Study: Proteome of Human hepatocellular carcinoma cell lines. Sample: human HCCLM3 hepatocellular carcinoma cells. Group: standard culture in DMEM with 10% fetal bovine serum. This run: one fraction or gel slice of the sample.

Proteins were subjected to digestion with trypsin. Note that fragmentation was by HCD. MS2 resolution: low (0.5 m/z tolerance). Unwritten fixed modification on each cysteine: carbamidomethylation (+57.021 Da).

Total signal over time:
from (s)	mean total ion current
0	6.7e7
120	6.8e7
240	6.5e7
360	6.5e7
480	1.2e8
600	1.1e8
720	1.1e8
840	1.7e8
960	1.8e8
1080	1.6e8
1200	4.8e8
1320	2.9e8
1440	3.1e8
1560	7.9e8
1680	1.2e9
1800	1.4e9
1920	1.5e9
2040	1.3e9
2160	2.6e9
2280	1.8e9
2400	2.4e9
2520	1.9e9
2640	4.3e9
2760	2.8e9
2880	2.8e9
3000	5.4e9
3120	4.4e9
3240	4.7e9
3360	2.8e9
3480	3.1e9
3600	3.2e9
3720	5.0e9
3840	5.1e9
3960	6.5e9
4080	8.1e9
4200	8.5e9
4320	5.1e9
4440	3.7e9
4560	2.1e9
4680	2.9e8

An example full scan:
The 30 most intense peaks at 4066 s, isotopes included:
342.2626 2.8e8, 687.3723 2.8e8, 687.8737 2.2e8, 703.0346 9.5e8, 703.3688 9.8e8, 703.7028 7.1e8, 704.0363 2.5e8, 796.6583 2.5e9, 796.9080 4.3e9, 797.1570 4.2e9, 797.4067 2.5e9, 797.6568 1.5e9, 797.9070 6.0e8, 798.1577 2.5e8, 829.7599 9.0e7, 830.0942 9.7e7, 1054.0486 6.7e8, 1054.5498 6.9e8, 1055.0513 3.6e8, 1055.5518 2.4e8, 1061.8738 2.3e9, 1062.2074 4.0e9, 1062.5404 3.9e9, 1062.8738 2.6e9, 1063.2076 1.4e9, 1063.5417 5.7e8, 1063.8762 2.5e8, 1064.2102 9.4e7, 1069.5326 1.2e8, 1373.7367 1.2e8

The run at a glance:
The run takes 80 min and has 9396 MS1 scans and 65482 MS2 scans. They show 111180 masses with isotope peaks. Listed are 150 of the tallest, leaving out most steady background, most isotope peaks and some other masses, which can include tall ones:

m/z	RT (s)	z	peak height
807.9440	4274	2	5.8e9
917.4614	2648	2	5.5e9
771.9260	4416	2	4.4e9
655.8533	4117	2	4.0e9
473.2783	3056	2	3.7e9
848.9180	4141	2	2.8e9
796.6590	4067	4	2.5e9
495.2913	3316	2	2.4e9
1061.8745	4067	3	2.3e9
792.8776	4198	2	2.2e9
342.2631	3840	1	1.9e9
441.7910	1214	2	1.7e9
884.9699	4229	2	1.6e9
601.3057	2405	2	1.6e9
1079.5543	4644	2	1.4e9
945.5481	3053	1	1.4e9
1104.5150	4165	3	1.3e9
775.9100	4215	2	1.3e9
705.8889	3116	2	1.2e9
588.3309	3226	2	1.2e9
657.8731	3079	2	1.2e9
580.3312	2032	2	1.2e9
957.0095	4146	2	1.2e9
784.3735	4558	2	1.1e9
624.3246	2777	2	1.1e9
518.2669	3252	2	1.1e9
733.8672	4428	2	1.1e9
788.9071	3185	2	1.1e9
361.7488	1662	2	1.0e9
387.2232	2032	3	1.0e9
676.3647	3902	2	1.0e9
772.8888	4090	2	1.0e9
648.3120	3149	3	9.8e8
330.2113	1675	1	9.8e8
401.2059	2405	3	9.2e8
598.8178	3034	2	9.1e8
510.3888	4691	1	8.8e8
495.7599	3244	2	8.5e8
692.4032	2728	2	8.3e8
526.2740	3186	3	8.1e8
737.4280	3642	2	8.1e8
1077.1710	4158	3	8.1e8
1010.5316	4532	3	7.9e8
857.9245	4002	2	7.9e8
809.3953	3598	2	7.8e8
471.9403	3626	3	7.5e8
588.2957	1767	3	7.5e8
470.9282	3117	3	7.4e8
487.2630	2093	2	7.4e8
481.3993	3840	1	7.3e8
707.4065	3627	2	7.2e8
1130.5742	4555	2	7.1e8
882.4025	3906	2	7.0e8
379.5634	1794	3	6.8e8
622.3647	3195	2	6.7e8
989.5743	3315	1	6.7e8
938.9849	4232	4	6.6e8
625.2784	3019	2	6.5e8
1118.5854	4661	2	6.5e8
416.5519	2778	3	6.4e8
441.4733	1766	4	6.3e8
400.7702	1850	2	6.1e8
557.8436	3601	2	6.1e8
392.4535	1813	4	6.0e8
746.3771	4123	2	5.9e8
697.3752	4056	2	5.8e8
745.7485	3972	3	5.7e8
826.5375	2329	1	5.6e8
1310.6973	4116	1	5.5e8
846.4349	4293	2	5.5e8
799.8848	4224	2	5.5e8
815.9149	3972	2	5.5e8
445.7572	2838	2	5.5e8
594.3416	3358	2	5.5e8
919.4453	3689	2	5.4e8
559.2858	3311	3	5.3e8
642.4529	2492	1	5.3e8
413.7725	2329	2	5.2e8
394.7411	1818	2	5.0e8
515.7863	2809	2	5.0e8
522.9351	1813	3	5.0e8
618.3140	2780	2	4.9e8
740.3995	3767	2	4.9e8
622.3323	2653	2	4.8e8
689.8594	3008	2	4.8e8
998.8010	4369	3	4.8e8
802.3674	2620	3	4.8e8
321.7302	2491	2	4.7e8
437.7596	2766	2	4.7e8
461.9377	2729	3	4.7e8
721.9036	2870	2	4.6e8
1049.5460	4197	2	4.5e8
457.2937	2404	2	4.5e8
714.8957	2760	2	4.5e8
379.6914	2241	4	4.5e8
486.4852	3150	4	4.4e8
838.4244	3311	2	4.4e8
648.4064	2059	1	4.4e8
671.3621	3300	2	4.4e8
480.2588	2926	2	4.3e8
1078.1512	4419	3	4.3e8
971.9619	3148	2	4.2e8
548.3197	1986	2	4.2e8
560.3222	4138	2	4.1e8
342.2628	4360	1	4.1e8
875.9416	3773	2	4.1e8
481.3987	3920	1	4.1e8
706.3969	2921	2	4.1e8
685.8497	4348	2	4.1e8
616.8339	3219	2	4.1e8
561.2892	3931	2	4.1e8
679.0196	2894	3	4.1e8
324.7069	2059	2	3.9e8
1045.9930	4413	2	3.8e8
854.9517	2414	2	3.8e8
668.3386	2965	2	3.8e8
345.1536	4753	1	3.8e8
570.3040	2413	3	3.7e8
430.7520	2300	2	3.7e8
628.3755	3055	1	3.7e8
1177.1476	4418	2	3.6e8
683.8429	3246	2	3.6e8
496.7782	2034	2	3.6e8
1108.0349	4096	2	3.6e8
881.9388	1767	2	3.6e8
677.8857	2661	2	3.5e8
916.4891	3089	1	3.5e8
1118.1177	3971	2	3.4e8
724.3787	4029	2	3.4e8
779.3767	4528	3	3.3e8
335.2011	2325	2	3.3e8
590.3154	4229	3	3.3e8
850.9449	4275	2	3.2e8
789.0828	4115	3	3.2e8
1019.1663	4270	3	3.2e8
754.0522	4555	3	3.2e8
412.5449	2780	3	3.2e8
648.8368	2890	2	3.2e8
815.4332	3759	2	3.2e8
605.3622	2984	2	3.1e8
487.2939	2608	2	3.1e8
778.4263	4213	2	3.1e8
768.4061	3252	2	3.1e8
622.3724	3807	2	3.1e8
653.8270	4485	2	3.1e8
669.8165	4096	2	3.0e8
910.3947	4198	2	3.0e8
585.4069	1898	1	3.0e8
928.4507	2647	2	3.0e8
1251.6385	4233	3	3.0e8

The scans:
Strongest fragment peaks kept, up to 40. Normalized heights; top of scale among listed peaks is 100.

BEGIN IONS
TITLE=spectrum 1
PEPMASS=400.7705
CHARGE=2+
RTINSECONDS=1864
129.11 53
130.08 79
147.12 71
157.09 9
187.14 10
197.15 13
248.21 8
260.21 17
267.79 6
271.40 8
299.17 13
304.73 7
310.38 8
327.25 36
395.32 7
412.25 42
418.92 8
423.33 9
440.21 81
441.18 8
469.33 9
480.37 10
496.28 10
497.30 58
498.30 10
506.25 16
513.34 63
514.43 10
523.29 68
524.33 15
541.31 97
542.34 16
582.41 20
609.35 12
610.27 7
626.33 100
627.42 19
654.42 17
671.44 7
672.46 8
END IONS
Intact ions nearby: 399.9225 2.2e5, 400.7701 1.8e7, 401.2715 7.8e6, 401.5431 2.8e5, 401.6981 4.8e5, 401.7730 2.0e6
What each peak is: 147.12 [y(1)] | 260.21 [y(2)] | 327.25 [b(3)] | 440.21 [b(4)] | 541.31 [b(5)] | 271.40 [b(5)++] | 654.42 [b(6)] | 130.08 [y(1)-NH3] | 197.15 [b(2)-NH3] | 310.38 [b(3)-NH3] | 423.33 [b(4)-NH3] | 523.29 [b(5)-H2O] | 299.17 [a(3)] | 129.11 [a(1) or y(1)-H2O] | 441.18 [b(4) 13C] | 542.34 [b(5) 13C]
Suggested sequence: RGILTLK
Probability: 95%
Alternative assignments: -

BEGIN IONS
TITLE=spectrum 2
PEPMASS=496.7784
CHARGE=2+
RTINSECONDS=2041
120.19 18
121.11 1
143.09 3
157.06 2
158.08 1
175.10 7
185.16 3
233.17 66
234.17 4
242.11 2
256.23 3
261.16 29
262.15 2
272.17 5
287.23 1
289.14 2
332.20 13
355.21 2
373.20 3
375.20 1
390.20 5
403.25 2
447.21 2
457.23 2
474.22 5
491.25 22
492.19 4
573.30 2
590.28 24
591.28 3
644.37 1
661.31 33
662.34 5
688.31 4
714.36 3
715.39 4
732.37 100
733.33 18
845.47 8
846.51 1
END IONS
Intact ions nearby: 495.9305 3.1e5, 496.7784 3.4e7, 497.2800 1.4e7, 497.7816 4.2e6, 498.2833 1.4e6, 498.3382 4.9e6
What each peak is: 175.10 [y(1)] | 289.14 [y(2)] | 390.20 [y(3)] | 491.25 [y(4)] | 590.28 [y(5)] | 661.31 [y(6)] | 732.37 [y(7)] | 845.47 [y(8)] | 261.16 [b(2)] | 332.20 [b(3)] | 403.25 [b(4)] | 157.06 [y(1)-H2O] | 272.17 [y(2)-NH3] | 373.20 [y(3)-NH3] | 714.36 [y(7)-H2O] | 715.39 [y(7)-NH3] | 233.17 [a(2)] | 492.19 [y(4) 13C] | 591.28 [y(5) 13C] | 662.34 [y(6) 13C] | 733.33 [y(7) 13C] | 846.51 [y(8) 13C]
Suggested sequence: FLAAVTTNR
Probability: 99%
Alternative assignments: -

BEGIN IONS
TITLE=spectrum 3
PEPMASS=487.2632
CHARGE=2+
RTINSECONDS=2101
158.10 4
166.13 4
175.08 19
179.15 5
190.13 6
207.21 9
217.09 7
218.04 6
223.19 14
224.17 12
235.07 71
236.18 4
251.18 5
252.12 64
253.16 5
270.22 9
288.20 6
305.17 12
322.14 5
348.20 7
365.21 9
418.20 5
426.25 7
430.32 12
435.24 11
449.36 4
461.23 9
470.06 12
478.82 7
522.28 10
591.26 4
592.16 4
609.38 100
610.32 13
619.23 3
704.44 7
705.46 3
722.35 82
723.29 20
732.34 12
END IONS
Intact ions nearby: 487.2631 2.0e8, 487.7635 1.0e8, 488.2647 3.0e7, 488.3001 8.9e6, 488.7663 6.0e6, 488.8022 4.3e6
What each peak is: 175.08 [y(1)] | 322.14 [y(2)] | 435.24 [y(3)] | 522.28 [y(4)] | 609.38 [y(5)] | 722.35 [y(6)] | 430.32 [y(7)++] | 252.12 [b(2)] | 365.21 [b(3)] | 270.22 [b(5)++] | 158.10 [y(1)-NH3] | 418.20 [y(3)-NH3] | 591.26 [y(5)-H2O] | 704.44 [y(6)-H2O] | 235.07 [b(2)-NH3] | 348.20 [b(3)-NH3] | 305.17 [y(2)-NH3 or y(5)++] | 610.32 [y(5) 13C] | 723.29 [y(6) 13C]
Suggested sequence: NHISSLFR
Probability: 99%
Alternative assignments: -

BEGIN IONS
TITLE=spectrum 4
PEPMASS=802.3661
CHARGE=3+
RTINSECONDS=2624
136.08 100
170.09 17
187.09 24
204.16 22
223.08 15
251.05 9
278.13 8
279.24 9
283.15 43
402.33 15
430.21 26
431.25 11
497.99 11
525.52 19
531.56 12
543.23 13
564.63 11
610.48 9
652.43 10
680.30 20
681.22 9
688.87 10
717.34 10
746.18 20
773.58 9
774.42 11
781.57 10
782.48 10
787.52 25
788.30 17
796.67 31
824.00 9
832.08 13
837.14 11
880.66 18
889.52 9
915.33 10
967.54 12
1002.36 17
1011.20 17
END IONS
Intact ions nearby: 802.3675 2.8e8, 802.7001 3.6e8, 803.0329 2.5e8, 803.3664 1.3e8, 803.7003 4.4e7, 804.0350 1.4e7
What each peak is: 204.16 [y(2)] | 915.33 [y(9)] | 283.15 [b(3)] | 430.21 [b(4)] | 543.23 [b(5)] | 781.57 [b(7)] | 688.87 [b(12)++] | 717.34 [b(13)++] | 746.18 [b(14)++] | 531.56 [b(15)+++] | 889.52 [b(17)++] | 187.09 [y(2)-NH3] | 787.52 [b(15)-H2O++] | 837.14 [b(16)-H2O++] | 880.66 [b(17)-H2O++] | 967.54 [b(19)-H2O++] | 1011.20 [b(20)-H2O++] | 136.08 [imm(Y)]
Suggested sequence: PGQFIHTNWTGHGGTVSSSSYNA
Probability: 99%
Alternative assignments: -

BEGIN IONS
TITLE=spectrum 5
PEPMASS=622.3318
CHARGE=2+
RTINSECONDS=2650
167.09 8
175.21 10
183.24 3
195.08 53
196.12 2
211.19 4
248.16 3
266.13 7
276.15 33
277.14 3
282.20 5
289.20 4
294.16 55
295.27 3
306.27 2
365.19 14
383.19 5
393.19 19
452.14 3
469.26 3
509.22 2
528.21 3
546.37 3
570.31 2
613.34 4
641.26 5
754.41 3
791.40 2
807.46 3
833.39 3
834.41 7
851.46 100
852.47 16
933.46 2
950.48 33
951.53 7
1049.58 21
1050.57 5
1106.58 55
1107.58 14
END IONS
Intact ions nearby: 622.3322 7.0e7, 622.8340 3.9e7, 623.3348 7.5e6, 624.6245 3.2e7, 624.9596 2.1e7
What each peak is: 175.21 [y(1)] | 306.27 [y(2)] | 469.26 [y(3)] | 570.31 [y(4)] | 641.26 [y(5)] | 754.41 [y(6)] | 851.46 [y(7)] | 950.48 [y(8)] | 1049.58 [y(9)] | 1106.58 [y(10)] | 195.08 [b(2)] | 294.16 [b(3)] | 393.19 [b(4)] | 289.20 [y(2)-NH3] | 452.14 [y(3)-NH3] | 833.39 [y(7)-H2O] | 834.41 [y(7)-NH3] | 933.46 [y(8)-NH3] | 276.15 [b(3)-H2O] | 167.09 [a(2)] | 266.13 [a(3)] | 365.19 [a(4)] | 613.34 [precursor-H2O++] | 852.47 [y(7) 13C] | 951.53 [y(8) 13C] | 1050.57 [y(9) 13C] | 1107.58 [y(10) 13C]
Suggested sequence: HGVVPLATYMR
Probability: 99%
Alternative assignments: -

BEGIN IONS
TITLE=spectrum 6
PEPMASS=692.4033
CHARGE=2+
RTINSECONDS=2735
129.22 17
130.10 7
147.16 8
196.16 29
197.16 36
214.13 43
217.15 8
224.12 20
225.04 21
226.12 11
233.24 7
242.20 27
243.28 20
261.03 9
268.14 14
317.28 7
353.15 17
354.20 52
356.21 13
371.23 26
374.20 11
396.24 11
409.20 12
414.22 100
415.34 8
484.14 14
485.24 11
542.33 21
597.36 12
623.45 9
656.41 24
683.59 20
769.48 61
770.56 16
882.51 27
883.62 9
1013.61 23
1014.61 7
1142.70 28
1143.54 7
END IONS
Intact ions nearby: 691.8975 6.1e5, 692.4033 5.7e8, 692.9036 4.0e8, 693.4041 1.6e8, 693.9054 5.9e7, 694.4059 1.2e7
What each peak is: 147.16 [y(1)] | 317.28 [y(3)] | 414.22 [y(4)] | 542.33 [y(5)] | 656.41 [y(6)] | 769.48 [y(7)] | 882.51 [y(8)] | 1013.61 [y(9)] | 1142.70 [y(10)] | 371.23 [b(3)] | 396.24 [y(4)-H2O] | 224.12 [b(2)-H2O] | 225.04 [b(2)-NH3] | 353.15 [b(3)-H2O] | 354.20 [b(3)-NH3] | 484.14 [b(4)-H2O] | 597.36 [b(5)-H2O] | 214.13 [a(2)] | 242.20 [b(2) or y(2)-H2O] | 683.59 [precursor-H2O++] | 415.34 [y(4) 13C] | 770.56 [y(7) 13C] | 883.62 [y(8) 13C] | 1014.61 [y(9) 13C] | 1143.54 [y(10) 13C]
Suggested sequence: QLEMILNKPGLK
Probability: 99%
Alternative assignments: -

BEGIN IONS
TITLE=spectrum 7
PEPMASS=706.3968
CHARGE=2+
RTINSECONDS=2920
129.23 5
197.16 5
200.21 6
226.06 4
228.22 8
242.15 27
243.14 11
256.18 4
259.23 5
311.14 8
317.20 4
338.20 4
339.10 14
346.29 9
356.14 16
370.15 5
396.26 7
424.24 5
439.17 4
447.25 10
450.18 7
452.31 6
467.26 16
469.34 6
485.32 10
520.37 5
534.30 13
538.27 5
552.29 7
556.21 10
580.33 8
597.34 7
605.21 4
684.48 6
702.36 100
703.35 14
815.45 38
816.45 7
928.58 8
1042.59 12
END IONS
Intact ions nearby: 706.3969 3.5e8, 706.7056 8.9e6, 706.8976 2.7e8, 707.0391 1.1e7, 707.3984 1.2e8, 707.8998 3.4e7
What each peak is: 346.29 [y(4)] | 447.25 [y(5)] | 534.30 [y(6)] | 605.21 [y(7)] | 702.36 [y(8)] | 815.45 [y(9)] | 928.58 [y(10)] | 1042.59 [y(11)] | 242.15 [b(3)] | 370.15 [b(4)] | 597.34 [b(6)] | 200.21 [y(2)-H2O] | 684.48 [y(8)-H2O] | 467.26 [b(5)-NH3] | 580.33 [b(6)-NH3] | 703.35 [y(8) 13C] | 816.45 [y(9) 13C]
Suggested sequence: GALQNIIPASTGAAK
Probability: 99%
Alternative assignments: -

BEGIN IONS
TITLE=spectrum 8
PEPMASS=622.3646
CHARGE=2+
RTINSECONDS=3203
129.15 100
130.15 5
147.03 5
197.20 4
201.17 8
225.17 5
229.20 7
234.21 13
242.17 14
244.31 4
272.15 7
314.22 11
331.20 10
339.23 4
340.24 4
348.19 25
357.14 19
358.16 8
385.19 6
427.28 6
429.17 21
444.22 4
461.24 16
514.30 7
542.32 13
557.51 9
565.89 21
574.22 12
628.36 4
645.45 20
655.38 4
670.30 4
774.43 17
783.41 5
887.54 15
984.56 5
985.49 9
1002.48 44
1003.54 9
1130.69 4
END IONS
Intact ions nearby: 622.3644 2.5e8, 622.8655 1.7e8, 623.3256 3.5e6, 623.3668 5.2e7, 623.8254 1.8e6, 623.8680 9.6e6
What each peak is: 147.03 [y(1)] | 234.21 [y(2)] | 348.19 [y(3)] | 461.24 [y(4)] | 574.22 [y(5)] | 645.45 [y(6)] | 774.43 [y(7)] | 887.54 [y(8)] | 1002.48 [y(9)] | 1130.69 [y(10)] | 565.89 [y(10)++] | 242.17 [b(2)] | 357.14 [b(3)] | 670.30 [b(6)] | 783.41 [b(7)] | 129.15 [y(1)-H2O] | 331.20 [y(3)-NH3] | 628.36 [y(6)-NH3] | 314.22 [y(6)-H2O++] | 984.56 [y(9)-H2O] | 985.49 [y(9)-NH3] | 225.17 [b(2)-NH3] | 339.23 [b(3)-H2O] | 340.24 [b(3)-NH3] | 1003.54 [y(9) 13C]
Suggested sequence: LKDLEALLNSK
Probability: 99%
Alternative assignments: -

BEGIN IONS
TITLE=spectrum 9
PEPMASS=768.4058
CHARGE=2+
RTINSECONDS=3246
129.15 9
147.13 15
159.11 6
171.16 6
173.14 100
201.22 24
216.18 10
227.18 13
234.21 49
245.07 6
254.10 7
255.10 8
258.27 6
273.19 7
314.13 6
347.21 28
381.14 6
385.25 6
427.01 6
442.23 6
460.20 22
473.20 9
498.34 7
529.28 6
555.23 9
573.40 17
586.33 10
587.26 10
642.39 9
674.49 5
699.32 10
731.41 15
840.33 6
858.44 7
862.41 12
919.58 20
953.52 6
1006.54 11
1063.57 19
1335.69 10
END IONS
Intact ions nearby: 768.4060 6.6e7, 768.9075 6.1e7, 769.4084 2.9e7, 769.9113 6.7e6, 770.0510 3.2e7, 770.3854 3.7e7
What each peak is: 147.13 [y(1)] | 234.21 [y(2)] | 347.21 [y(3)] | 573.40 [y(5)] | 674.49 [y(6)] | 731.41 [y(7)] | 919.58 [y(9)] | 1006.54 [y(10)] | 1063.57 [y(11)] | 1335.69 [y(15)] | 201.22 [b(2)] | 258.27 [b(3)] | 473.20 [b(6)] | 129.15 [y(1)-H2O] | 216.18 [y(2)-H2O] | 442.23 [y(4)-H2O] | 173.14 [a(2)] | 460.20 [y(4) or y(9)++] | 862.41 [b(11) or y(8)]
Suggested sequence: SLGGGTGSGMGTLLISK
Probability: 50%
Alternative assignments: SLGGGTGSGMGTLLLSK - 50%
Leucine and isoleucine cannot be told apart here.

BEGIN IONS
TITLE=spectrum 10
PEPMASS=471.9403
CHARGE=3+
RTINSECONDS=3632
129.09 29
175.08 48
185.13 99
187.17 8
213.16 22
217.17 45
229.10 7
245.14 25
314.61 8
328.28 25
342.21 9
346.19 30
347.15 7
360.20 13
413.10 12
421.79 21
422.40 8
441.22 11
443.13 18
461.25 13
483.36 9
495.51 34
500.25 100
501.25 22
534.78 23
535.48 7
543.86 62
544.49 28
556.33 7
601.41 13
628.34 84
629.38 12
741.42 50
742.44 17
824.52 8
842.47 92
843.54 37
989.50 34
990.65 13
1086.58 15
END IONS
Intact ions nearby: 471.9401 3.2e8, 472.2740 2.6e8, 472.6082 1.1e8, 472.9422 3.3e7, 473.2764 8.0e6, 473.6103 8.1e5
What each peak is: 175.08 [y(1)] | 500.25 [y(4)] | 628.34 [y(5)] | 314.61 [y(5)++] | 741.42 [y(6)] | 842.47 [y(7)] | 421.79 [y(7)++] | 989.50 [y(8)] | 495.51 [y(8)++] | 1086.58 [y(9)] | 543.86 [y(9)++] | 601.41 [y(10)++] | 213.16 [b(2)] | 824.52 [y(7)-H2O] | 534.78 [y(9)-H2O++] | 535.48 [y(9)-NH3++] | 185.13 [a(2)] | 328.28 [b(6)-H2O++ or b(3)] | 501.25 [y(4) 13C] | 629.38 [y(5) 13C] | 742.44 [y(6) 13C] | 843.54 [y(7) 13C] | 990.65 [y(8) 13C]
Suggested sequence: VLDPFTIKPLDR
Probability: 99%
Alternative assignments: -

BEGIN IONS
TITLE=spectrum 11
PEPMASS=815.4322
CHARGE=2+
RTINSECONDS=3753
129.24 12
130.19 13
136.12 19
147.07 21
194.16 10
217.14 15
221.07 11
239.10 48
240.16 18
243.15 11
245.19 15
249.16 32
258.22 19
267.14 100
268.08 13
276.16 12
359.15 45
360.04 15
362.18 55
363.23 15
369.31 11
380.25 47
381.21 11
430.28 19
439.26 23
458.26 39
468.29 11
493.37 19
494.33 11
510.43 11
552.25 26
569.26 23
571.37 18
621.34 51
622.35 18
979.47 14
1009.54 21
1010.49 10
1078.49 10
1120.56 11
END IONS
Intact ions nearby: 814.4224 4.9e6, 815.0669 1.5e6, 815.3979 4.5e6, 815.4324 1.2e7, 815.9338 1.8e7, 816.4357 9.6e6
What each peak is: 147.07 [y(1)] | 276.16 [y(2)] | 439.26 [y(3)] | 552.25 [y(4)] | 1009.54 [y(8)] | 569.26 [y(9)++] | 267.14 [b(2)] | 380.25 [b(3)] | 493.37 [b(4)] | 621.34 [b(5)] | 979.47 [b(8)] | 1078.49 [b(9)] | 258.22 [y(2)-H2O] | 1120.56 [y(9)-NH3] | 249.16 [b(2)-H2O] | 362.18 [b(3)-H2O] | 239.10 [a(2)] | 136.12 [imm(Y)] | 363.23 [b(3)-H2O 13C] | 381.21 [b(3) 13C] | 622.35 [b(5) 13C] | 1010.49 [y(8) 13C]
Suggested sequence: HELLQPFNVLYEK
Probability: 99%
Alternative assignments: -

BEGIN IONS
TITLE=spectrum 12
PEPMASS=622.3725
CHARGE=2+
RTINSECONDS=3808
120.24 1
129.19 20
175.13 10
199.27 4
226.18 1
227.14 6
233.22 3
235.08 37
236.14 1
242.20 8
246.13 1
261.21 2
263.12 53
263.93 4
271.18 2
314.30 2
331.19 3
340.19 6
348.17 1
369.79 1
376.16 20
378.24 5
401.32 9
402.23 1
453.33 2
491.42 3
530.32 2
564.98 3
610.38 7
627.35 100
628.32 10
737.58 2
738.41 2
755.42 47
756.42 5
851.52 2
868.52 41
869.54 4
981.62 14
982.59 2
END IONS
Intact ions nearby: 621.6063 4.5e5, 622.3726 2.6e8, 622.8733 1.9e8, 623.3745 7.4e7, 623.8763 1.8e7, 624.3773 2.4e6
What each peak is: 175.13 [y(1)] | 401.32 [y(3)] | 530.32 [y(4)] | 627.35 [y(5)] | 755.42 [y(6)] | 378.24 [y(6)++] | 868.52 [y(7)] | 981.62 [y(8)] | 491.42 [y(8)++] | 564.98 [y(9)++] | 263.12 [b(2)] | 376.16 [b(3)] | 610.38 [y(5)-NH3] | 738.41 [y(6)-NH3] | 235.08 [a(2)] | 348.17 [a(3)] | 402.23 [y(3) 13C] | 628.32 [y(5) 13C] | 756.42 [y(6) 13C] | 869.54 [y(7) 13C] | 982.59 [y(8) 13C]
Suggested sequence: DFLLKPELLR
Probability: 99%
Alternative assignments: -

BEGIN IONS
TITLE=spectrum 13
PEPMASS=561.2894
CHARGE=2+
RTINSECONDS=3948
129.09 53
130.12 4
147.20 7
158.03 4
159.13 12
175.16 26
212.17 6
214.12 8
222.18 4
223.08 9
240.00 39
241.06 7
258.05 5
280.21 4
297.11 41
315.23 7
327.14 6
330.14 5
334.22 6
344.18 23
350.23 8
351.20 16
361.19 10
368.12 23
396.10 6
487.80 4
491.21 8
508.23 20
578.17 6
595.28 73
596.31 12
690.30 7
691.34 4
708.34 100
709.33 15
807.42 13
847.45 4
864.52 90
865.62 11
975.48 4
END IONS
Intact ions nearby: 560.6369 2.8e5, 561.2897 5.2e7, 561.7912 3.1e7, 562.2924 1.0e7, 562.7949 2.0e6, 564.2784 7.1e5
What each peak is: 175.16 [y(1)] | 361.19 [y(2)] | 508.23 [y(3)] | 595.28 [y(4)] | 708.34 [y(5)] | 807.42 [y(6)] | 864.52 [y(7)] | 258.05 [b(2)] | 315.23 [b(3)] | 158.03 [y(1)-NH3] | 344.18 [y(2)-NH3] | 491.21 [y(3)-NH3] | 578.17 [y(4)-NH3] | 690.30 [y(5)-H2O] | 847.45 [y(7)-NH3] | 975.48 [y(8)-NH3] | 487.80 [y(8)-H2O++] | 240.00 [b(2)-H2O] | 297.11 [b(3)-H2O] | 396.10 [b(4)-H2O] | 159.13 [imm(W)] | 709.33 [y(5) 13C] | 865.62 [y(7) 13C]
Suggested sequence: EQGVLSFWR
Probability: 99%
Alternative assignments: -

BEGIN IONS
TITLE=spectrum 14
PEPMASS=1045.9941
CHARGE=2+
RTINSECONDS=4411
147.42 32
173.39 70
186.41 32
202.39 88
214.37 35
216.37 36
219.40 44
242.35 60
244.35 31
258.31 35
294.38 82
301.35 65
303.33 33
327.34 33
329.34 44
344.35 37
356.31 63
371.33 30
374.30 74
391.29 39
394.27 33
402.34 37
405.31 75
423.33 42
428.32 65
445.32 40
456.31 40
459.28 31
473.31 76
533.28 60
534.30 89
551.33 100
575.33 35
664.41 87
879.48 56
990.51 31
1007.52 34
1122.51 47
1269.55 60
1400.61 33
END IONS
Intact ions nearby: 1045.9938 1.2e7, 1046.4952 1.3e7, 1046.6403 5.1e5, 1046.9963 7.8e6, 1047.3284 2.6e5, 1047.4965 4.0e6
What each peak is: 294.38 [y(2)] | 423.33 [y(3)] | 551.33 [y(4)] | 664.41 [y(5)] | 879.48 [y(7)] | 1007.52 [y(8)] | 1122.51 [y(9)] | 1269.55 [y(10)] | 1400.61 [y(11)] | 173.39 [b(2)] | 374.30 [b(4)] | 473.31 [b(5)] | 356.31 [b(4)-H2O] | 456.31 [b(5)-NH3]
Suggested sequence: ATSNVFAMFDQSQIQEFK
Probability: 99%
Alternative assignments: -

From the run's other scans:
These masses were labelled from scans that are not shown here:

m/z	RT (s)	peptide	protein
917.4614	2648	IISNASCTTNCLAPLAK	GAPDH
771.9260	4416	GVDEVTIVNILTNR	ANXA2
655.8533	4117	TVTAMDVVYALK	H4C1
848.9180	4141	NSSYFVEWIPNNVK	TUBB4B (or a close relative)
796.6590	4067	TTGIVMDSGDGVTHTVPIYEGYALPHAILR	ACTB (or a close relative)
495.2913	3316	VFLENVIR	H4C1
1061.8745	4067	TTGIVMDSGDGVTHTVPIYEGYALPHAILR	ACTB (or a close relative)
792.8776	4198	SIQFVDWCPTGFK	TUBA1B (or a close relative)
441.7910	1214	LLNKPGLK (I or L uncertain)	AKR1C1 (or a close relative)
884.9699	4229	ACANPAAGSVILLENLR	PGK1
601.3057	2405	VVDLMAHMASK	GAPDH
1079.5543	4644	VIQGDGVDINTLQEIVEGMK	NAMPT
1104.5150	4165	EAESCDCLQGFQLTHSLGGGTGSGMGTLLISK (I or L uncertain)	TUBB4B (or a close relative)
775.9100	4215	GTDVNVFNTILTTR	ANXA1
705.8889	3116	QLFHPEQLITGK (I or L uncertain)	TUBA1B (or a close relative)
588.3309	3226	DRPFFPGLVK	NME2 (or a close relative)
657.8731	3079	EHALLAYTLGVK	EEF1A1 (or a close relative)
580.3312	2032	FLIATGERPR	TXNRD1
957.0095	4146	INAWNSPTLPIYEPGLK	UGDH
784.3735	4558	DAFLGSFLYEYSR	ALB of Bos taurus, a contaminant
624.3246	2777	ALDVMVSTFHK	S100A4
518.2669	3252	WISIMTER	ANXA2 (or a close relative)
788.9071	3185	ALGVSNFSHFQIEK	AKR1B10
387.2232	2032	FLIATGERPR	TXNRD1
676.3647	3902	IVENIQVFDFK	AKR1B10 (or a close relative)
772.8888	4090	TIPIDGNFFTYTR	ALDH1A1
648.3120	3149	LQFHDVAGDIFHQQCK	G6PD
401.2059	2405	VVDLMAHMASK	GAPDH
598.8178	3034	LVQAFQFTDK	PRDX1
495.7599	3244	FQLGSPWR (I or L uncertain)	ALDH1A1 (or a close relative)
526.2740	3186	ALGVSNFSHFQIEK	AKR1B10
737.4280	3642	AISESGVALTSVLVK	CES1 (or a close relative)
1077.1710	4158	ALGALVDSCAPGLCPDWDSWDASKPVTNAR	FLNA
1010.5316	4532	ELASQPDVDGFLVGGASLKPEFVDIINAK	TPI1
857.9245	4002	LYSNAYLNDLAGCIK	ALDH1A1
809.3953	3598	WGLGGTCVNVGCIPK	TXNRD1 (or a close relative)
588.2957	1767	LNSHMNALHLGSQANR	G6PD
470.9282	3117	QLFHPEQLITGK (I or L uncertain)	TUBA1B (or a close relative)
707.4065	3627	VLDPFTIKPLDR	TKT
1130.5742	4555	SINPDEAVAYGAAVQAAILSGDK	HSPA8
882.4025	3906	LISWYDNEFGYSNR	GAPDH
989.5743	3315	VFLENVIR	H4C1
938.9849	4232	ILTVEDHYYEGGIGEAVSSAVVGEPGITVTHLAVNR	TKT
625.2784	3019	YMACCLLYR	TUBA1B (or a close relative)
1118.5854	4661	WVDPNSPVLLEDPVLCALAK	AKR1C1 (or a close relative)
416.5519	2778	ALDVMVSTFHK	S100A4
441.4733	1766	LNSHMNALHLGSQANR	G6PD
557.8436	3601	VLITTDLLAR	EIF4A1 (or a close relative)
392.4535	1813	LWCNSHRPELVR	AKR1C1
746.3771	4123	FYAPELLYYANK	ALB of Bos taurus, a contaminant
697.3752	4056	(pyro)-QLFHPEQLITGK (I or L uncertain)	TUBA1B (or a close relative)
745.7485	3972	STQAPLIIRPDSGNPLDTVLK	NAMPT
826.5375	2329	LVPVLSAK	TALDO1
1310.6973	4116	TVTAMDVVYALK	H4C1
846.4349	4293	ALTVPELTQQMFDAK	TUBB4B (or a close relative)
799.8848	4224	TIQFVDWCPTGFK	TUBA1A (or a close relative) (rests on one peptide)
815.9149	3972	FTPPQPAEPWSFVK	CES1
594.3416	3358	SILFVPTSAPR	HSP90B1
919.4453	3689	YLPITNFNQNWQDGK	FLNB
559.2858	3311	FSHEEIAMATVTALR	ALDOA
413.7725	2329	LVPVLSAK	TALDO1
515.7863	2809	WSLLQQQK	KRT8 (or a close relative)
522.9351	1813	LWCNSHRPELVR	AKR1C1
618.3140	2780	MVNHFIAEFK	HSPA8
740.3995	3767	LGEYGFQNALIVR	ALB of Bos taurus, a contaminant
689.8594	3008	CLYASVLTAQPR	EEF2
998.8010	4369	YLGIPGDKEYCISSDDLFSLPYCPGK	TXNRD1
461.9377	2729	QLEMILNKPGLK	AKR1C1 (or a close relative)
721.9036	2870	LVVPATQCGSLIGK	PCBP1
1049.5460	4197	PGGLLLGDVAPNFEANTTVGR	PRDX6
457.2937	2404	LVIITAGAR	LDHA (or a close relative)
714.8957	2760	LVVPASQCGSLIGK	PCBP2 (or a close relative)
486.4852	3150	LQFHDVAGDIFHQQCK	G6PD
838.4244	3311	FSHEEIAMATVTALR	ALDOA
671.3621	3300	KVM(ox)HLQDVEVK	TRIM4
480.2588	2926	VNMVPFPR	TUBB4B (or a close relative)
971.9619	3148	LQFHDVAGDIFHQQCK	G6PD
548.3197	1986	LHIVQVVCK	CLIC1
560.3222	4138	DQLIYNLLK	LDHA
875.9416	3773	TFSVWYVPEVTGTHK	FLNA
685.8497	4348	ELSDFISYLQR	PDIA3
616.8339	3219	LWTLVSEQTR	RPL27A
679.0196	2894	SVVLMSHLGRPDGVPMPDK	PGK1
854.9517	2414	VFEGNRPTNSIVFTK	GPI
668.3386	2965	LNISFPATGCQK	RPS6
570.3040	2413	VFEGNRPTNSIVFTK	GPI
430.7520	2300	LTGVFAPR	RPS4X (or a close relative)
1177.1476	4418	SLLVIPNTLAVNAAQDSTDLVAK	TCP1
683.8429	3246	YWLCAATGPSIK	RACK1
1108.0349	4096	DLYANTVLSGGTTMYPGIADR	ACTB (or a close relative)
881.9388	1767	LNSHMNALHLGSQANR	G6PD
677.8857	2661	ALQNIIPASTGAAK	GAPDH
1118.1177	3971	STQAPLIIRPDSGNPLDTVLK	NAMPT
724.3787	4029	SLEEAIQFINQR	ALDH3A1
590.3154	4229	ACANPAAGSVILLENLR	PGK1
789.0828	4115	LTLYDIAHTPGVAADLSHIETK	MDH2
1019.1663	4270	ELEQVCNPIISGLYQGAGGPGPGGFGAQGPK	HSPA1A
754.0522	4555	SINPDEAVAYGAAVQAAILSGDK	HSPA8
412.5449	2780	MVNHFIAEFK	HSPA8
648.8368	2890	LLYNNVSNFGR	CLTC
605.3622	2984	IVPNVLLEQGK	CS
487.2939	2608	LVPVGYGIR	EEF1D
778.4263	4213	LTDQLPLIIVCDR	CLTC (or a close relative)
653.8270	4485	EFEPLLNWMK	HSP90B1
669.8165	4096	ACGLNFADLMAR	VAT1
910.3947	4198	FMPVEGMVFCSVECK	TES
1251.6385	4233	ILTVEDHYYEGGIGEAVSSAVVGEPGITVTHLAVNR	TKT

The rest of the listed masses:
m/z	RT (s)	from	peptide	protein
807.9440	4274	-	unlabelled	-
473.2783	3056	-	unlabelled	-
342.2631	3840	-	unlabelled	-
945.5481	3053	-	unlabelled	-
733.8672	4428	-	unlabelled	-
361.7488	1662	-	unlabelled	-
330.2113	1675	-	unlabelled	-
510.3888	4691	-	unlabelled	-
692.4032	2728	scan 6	QLEMILNKPGLK	AKR1C1 (or a close relative)
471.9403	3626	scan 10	VLDPFTIKPLDR	TKT
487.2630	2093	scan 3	NHISSLFR	G6PD
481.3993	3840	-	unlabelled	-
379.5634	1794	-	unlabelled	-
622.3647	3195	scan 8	LKDLEALLNSK	LMNA
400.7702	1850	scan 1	RGILTLK	ACTB (or a close relative)
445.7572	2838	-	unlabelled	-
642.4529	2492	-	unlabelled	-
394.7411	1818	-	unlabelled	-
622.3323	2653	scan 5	HGVVPLATYMR	RPL21
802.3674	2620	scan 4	PGQFIHTNWTGHGGTVSSSSYNA	PGD
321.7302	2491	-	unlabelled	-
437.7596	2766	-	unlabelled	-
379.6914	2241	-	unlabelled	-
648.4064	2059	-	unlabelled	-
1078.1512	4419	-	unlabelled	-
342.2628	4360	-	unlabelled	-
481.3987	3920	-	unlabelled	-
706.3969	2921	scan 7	GALQNIIPASTGAAK	GAPDH
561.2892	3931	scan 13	EQGVLSFWR	SLC25A5 (or a close relative)
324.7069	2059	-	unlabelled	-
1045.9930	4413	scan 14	ATSNVFAMFDQSQIQEFK	MYL9 (or a close relative)
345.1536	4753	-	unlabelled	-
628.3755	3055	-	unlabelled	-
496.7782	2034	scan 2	FLAAVTTNR	POR
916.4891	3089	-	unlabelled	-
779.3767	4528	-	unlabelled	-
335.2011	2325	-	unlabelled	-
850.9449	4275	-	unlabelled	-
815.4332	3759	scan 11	HELLQPFNVLYEK	PA2G4
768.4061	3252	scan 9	SLGGGTGSGMGTLLISK (I or L uncertain)	TUBB4B (or a close relative)
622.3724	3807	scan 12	DFLLKPELLR	DDX39B (or a close relative)
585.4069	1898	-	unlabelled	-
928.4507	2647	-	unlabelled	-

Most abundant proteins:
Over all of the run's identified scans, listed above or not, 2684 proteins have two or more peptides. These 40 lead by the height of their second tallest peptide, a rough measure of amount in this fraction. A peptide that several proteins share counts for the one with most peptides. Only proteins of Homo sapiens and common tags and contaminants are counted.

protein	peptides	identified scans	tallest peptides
Actin, cytoplasmic 1 (ACTB, P60709)	41	271	2.7e9 2.5e9 6.1e8
Histone H4 (H4C1, P62805)	10	106	4.0e9 2.4e9 2.4e8
Glyceraldehyde-3-phosphate dehydrogenase (GAPDH, P04406)	39	514	5.5e9 1.9e9 1.6e9
Tubulin beta-4B chain (TUBB4B, P68371)	33	181	2.8e9 1.3e9 5.5e8
Tubulin alpha-1B chain (TUBA1B, P68363) (or a close relative)	31	113	2.2e9 1.2e9 6.5e8
Annexin A2 (ANXA2, P07355)	22	100	4.4e9 1.1e9 1.3e8
Aldo-keto reductase family 1 member B10 (AKR1B10, O60218)	24	79	1.1e9 1.0e9 1.0e8
Aldehyde dehydrogenase 1A1 (ALDH1A1, P00352)	33	123	1.0e9 8.5e8 7.9e8
Aldo-keto reductase family 1 member C1 (AKR1C1, Q04828)	27	138	1.7e9 8.3e8 6.5e8
Thioredoxin reductase 1, cytoplasmic (TXNRD1, Q16881)	25	69	1.2e9 7.8e8 4.8e8
Glucose-6-phosphate 1-dehydrogenase (G6PD, P11413)	40	209	9.8e8 7.5e8 7.4e8
Transketolase (TKT, P29401)	34	137	7.5e8 6.6e8 2.8e8
Albumin (ALB, P02769, Bos taurus), a common contaminant	34	87	1.1e9 5.9e8 4.9e8
Nicotinamide phosphoribosyltransferase (NAMPT, P43490)	33	99	1.4e9 5.7e8 1.6e8
Liver carboxylesterase 1 (CES1, P23141)	22	81	8.1e8 5.5e8 1.7e8
Fructose-bisphosphate aldolase A (ALDOA, P04075)	20	166	9.5e8 5.3e8 2.5e8
Heat shock cognate 71 kDa protein (HSPA8, P11142)	29	103	7.1e8 4.9e8 3.1e8
Filamin-A (FLNA, P21333)	84	249	8.1e8 4.1e8 3.0e8
Phosphoglycerate kinase 1 (PGK1, P00558)	22	148	1.6e9 4.1e8 1.7e8
L-lactate dehydrogenase A chain (LDHA, P00338)	12	67	4.5e8 4.1e8 3.5e7
ADP/ATP translocase 2 (SLC25A5, P05141)	13	29	1.1e9 4.1e8 2.4e8
Transaldolase (TALDO1, P37837)	9	23	5.2e8 4.0e8 2.4e7
Peroxiredoxin-6 (PRDX6, P30041)	12	29	4.5e8 3.3e8 2.0e8
Clathrin heavy chain 1 (CLTC, Q00610)	32	75	3.2e8 3.1e8 1.5e8
Endoplasmin (HSP90B1, P14625)	12	56	5.5e8 3.1e8 1.5e8
Small ribosomal subunit protein RACK1 (RACK1, P63244)	14	24	3.6e8 3.0e8 6.4e7
Elongation factor 1-alpha 1 (EEF1A1, P68104) (or a close relative)	24	185	1.2e9 2.9e8 5.6e7
Elongation factor 1-delta (EEF1D, P29692)	8	17	3.1e8 2.8e8 5.8e7
Eukaryotic initiation factor 4A-I (EIF4A1, P60842)	18	108	6.1e8 2.7e8 2.0e8
Heat shock 70 kDa protein 1A (HSPA1A, P0DMV8)	20	60	3.2e8 2.7e8 1.3e8
Testin (TES, Q9UGI8)	12	78	3.0e8 2.5e8 9.7e7
ATP synthase F(1) complex subunit beta, mitochondrial (ATP5F1B, P06576)	12	32	2.9e8 2.5e8 2.4e8
Plectin (PLEC, Q15149)	62	102	2.4e8 2.4e8 1.5e8
UDP-glucose 6-dehydrogenase (UGDH, O60701)	24	42	1.2e9 2.4e8 5.2e7
Alpha-actinin-4 (ACTN4, O43707)	30	57	2.7e8 2.3e8 1.4e8
6-phosphogluconate dehydrogenase, decarboxylating (PGD, P52209)	14	52	4.8e8 2.3e8 1.8e8
Small ribosomal subunit protein eS4, X isoform (RPS4X, P62701)	5	29	3.7e8 2.2e8 9.8e7
Filamin-B (FLNB, O75369)	61	123	5.4e8 2.1e8 2.0e8
Moesin (MSN, P26038)	21	43	3.9e8 2.1e8 1.3e8
T-complex protein 1 subunit alpha (TCP1, P17987)	9	38	3.6e8 2.1e8 8.4e7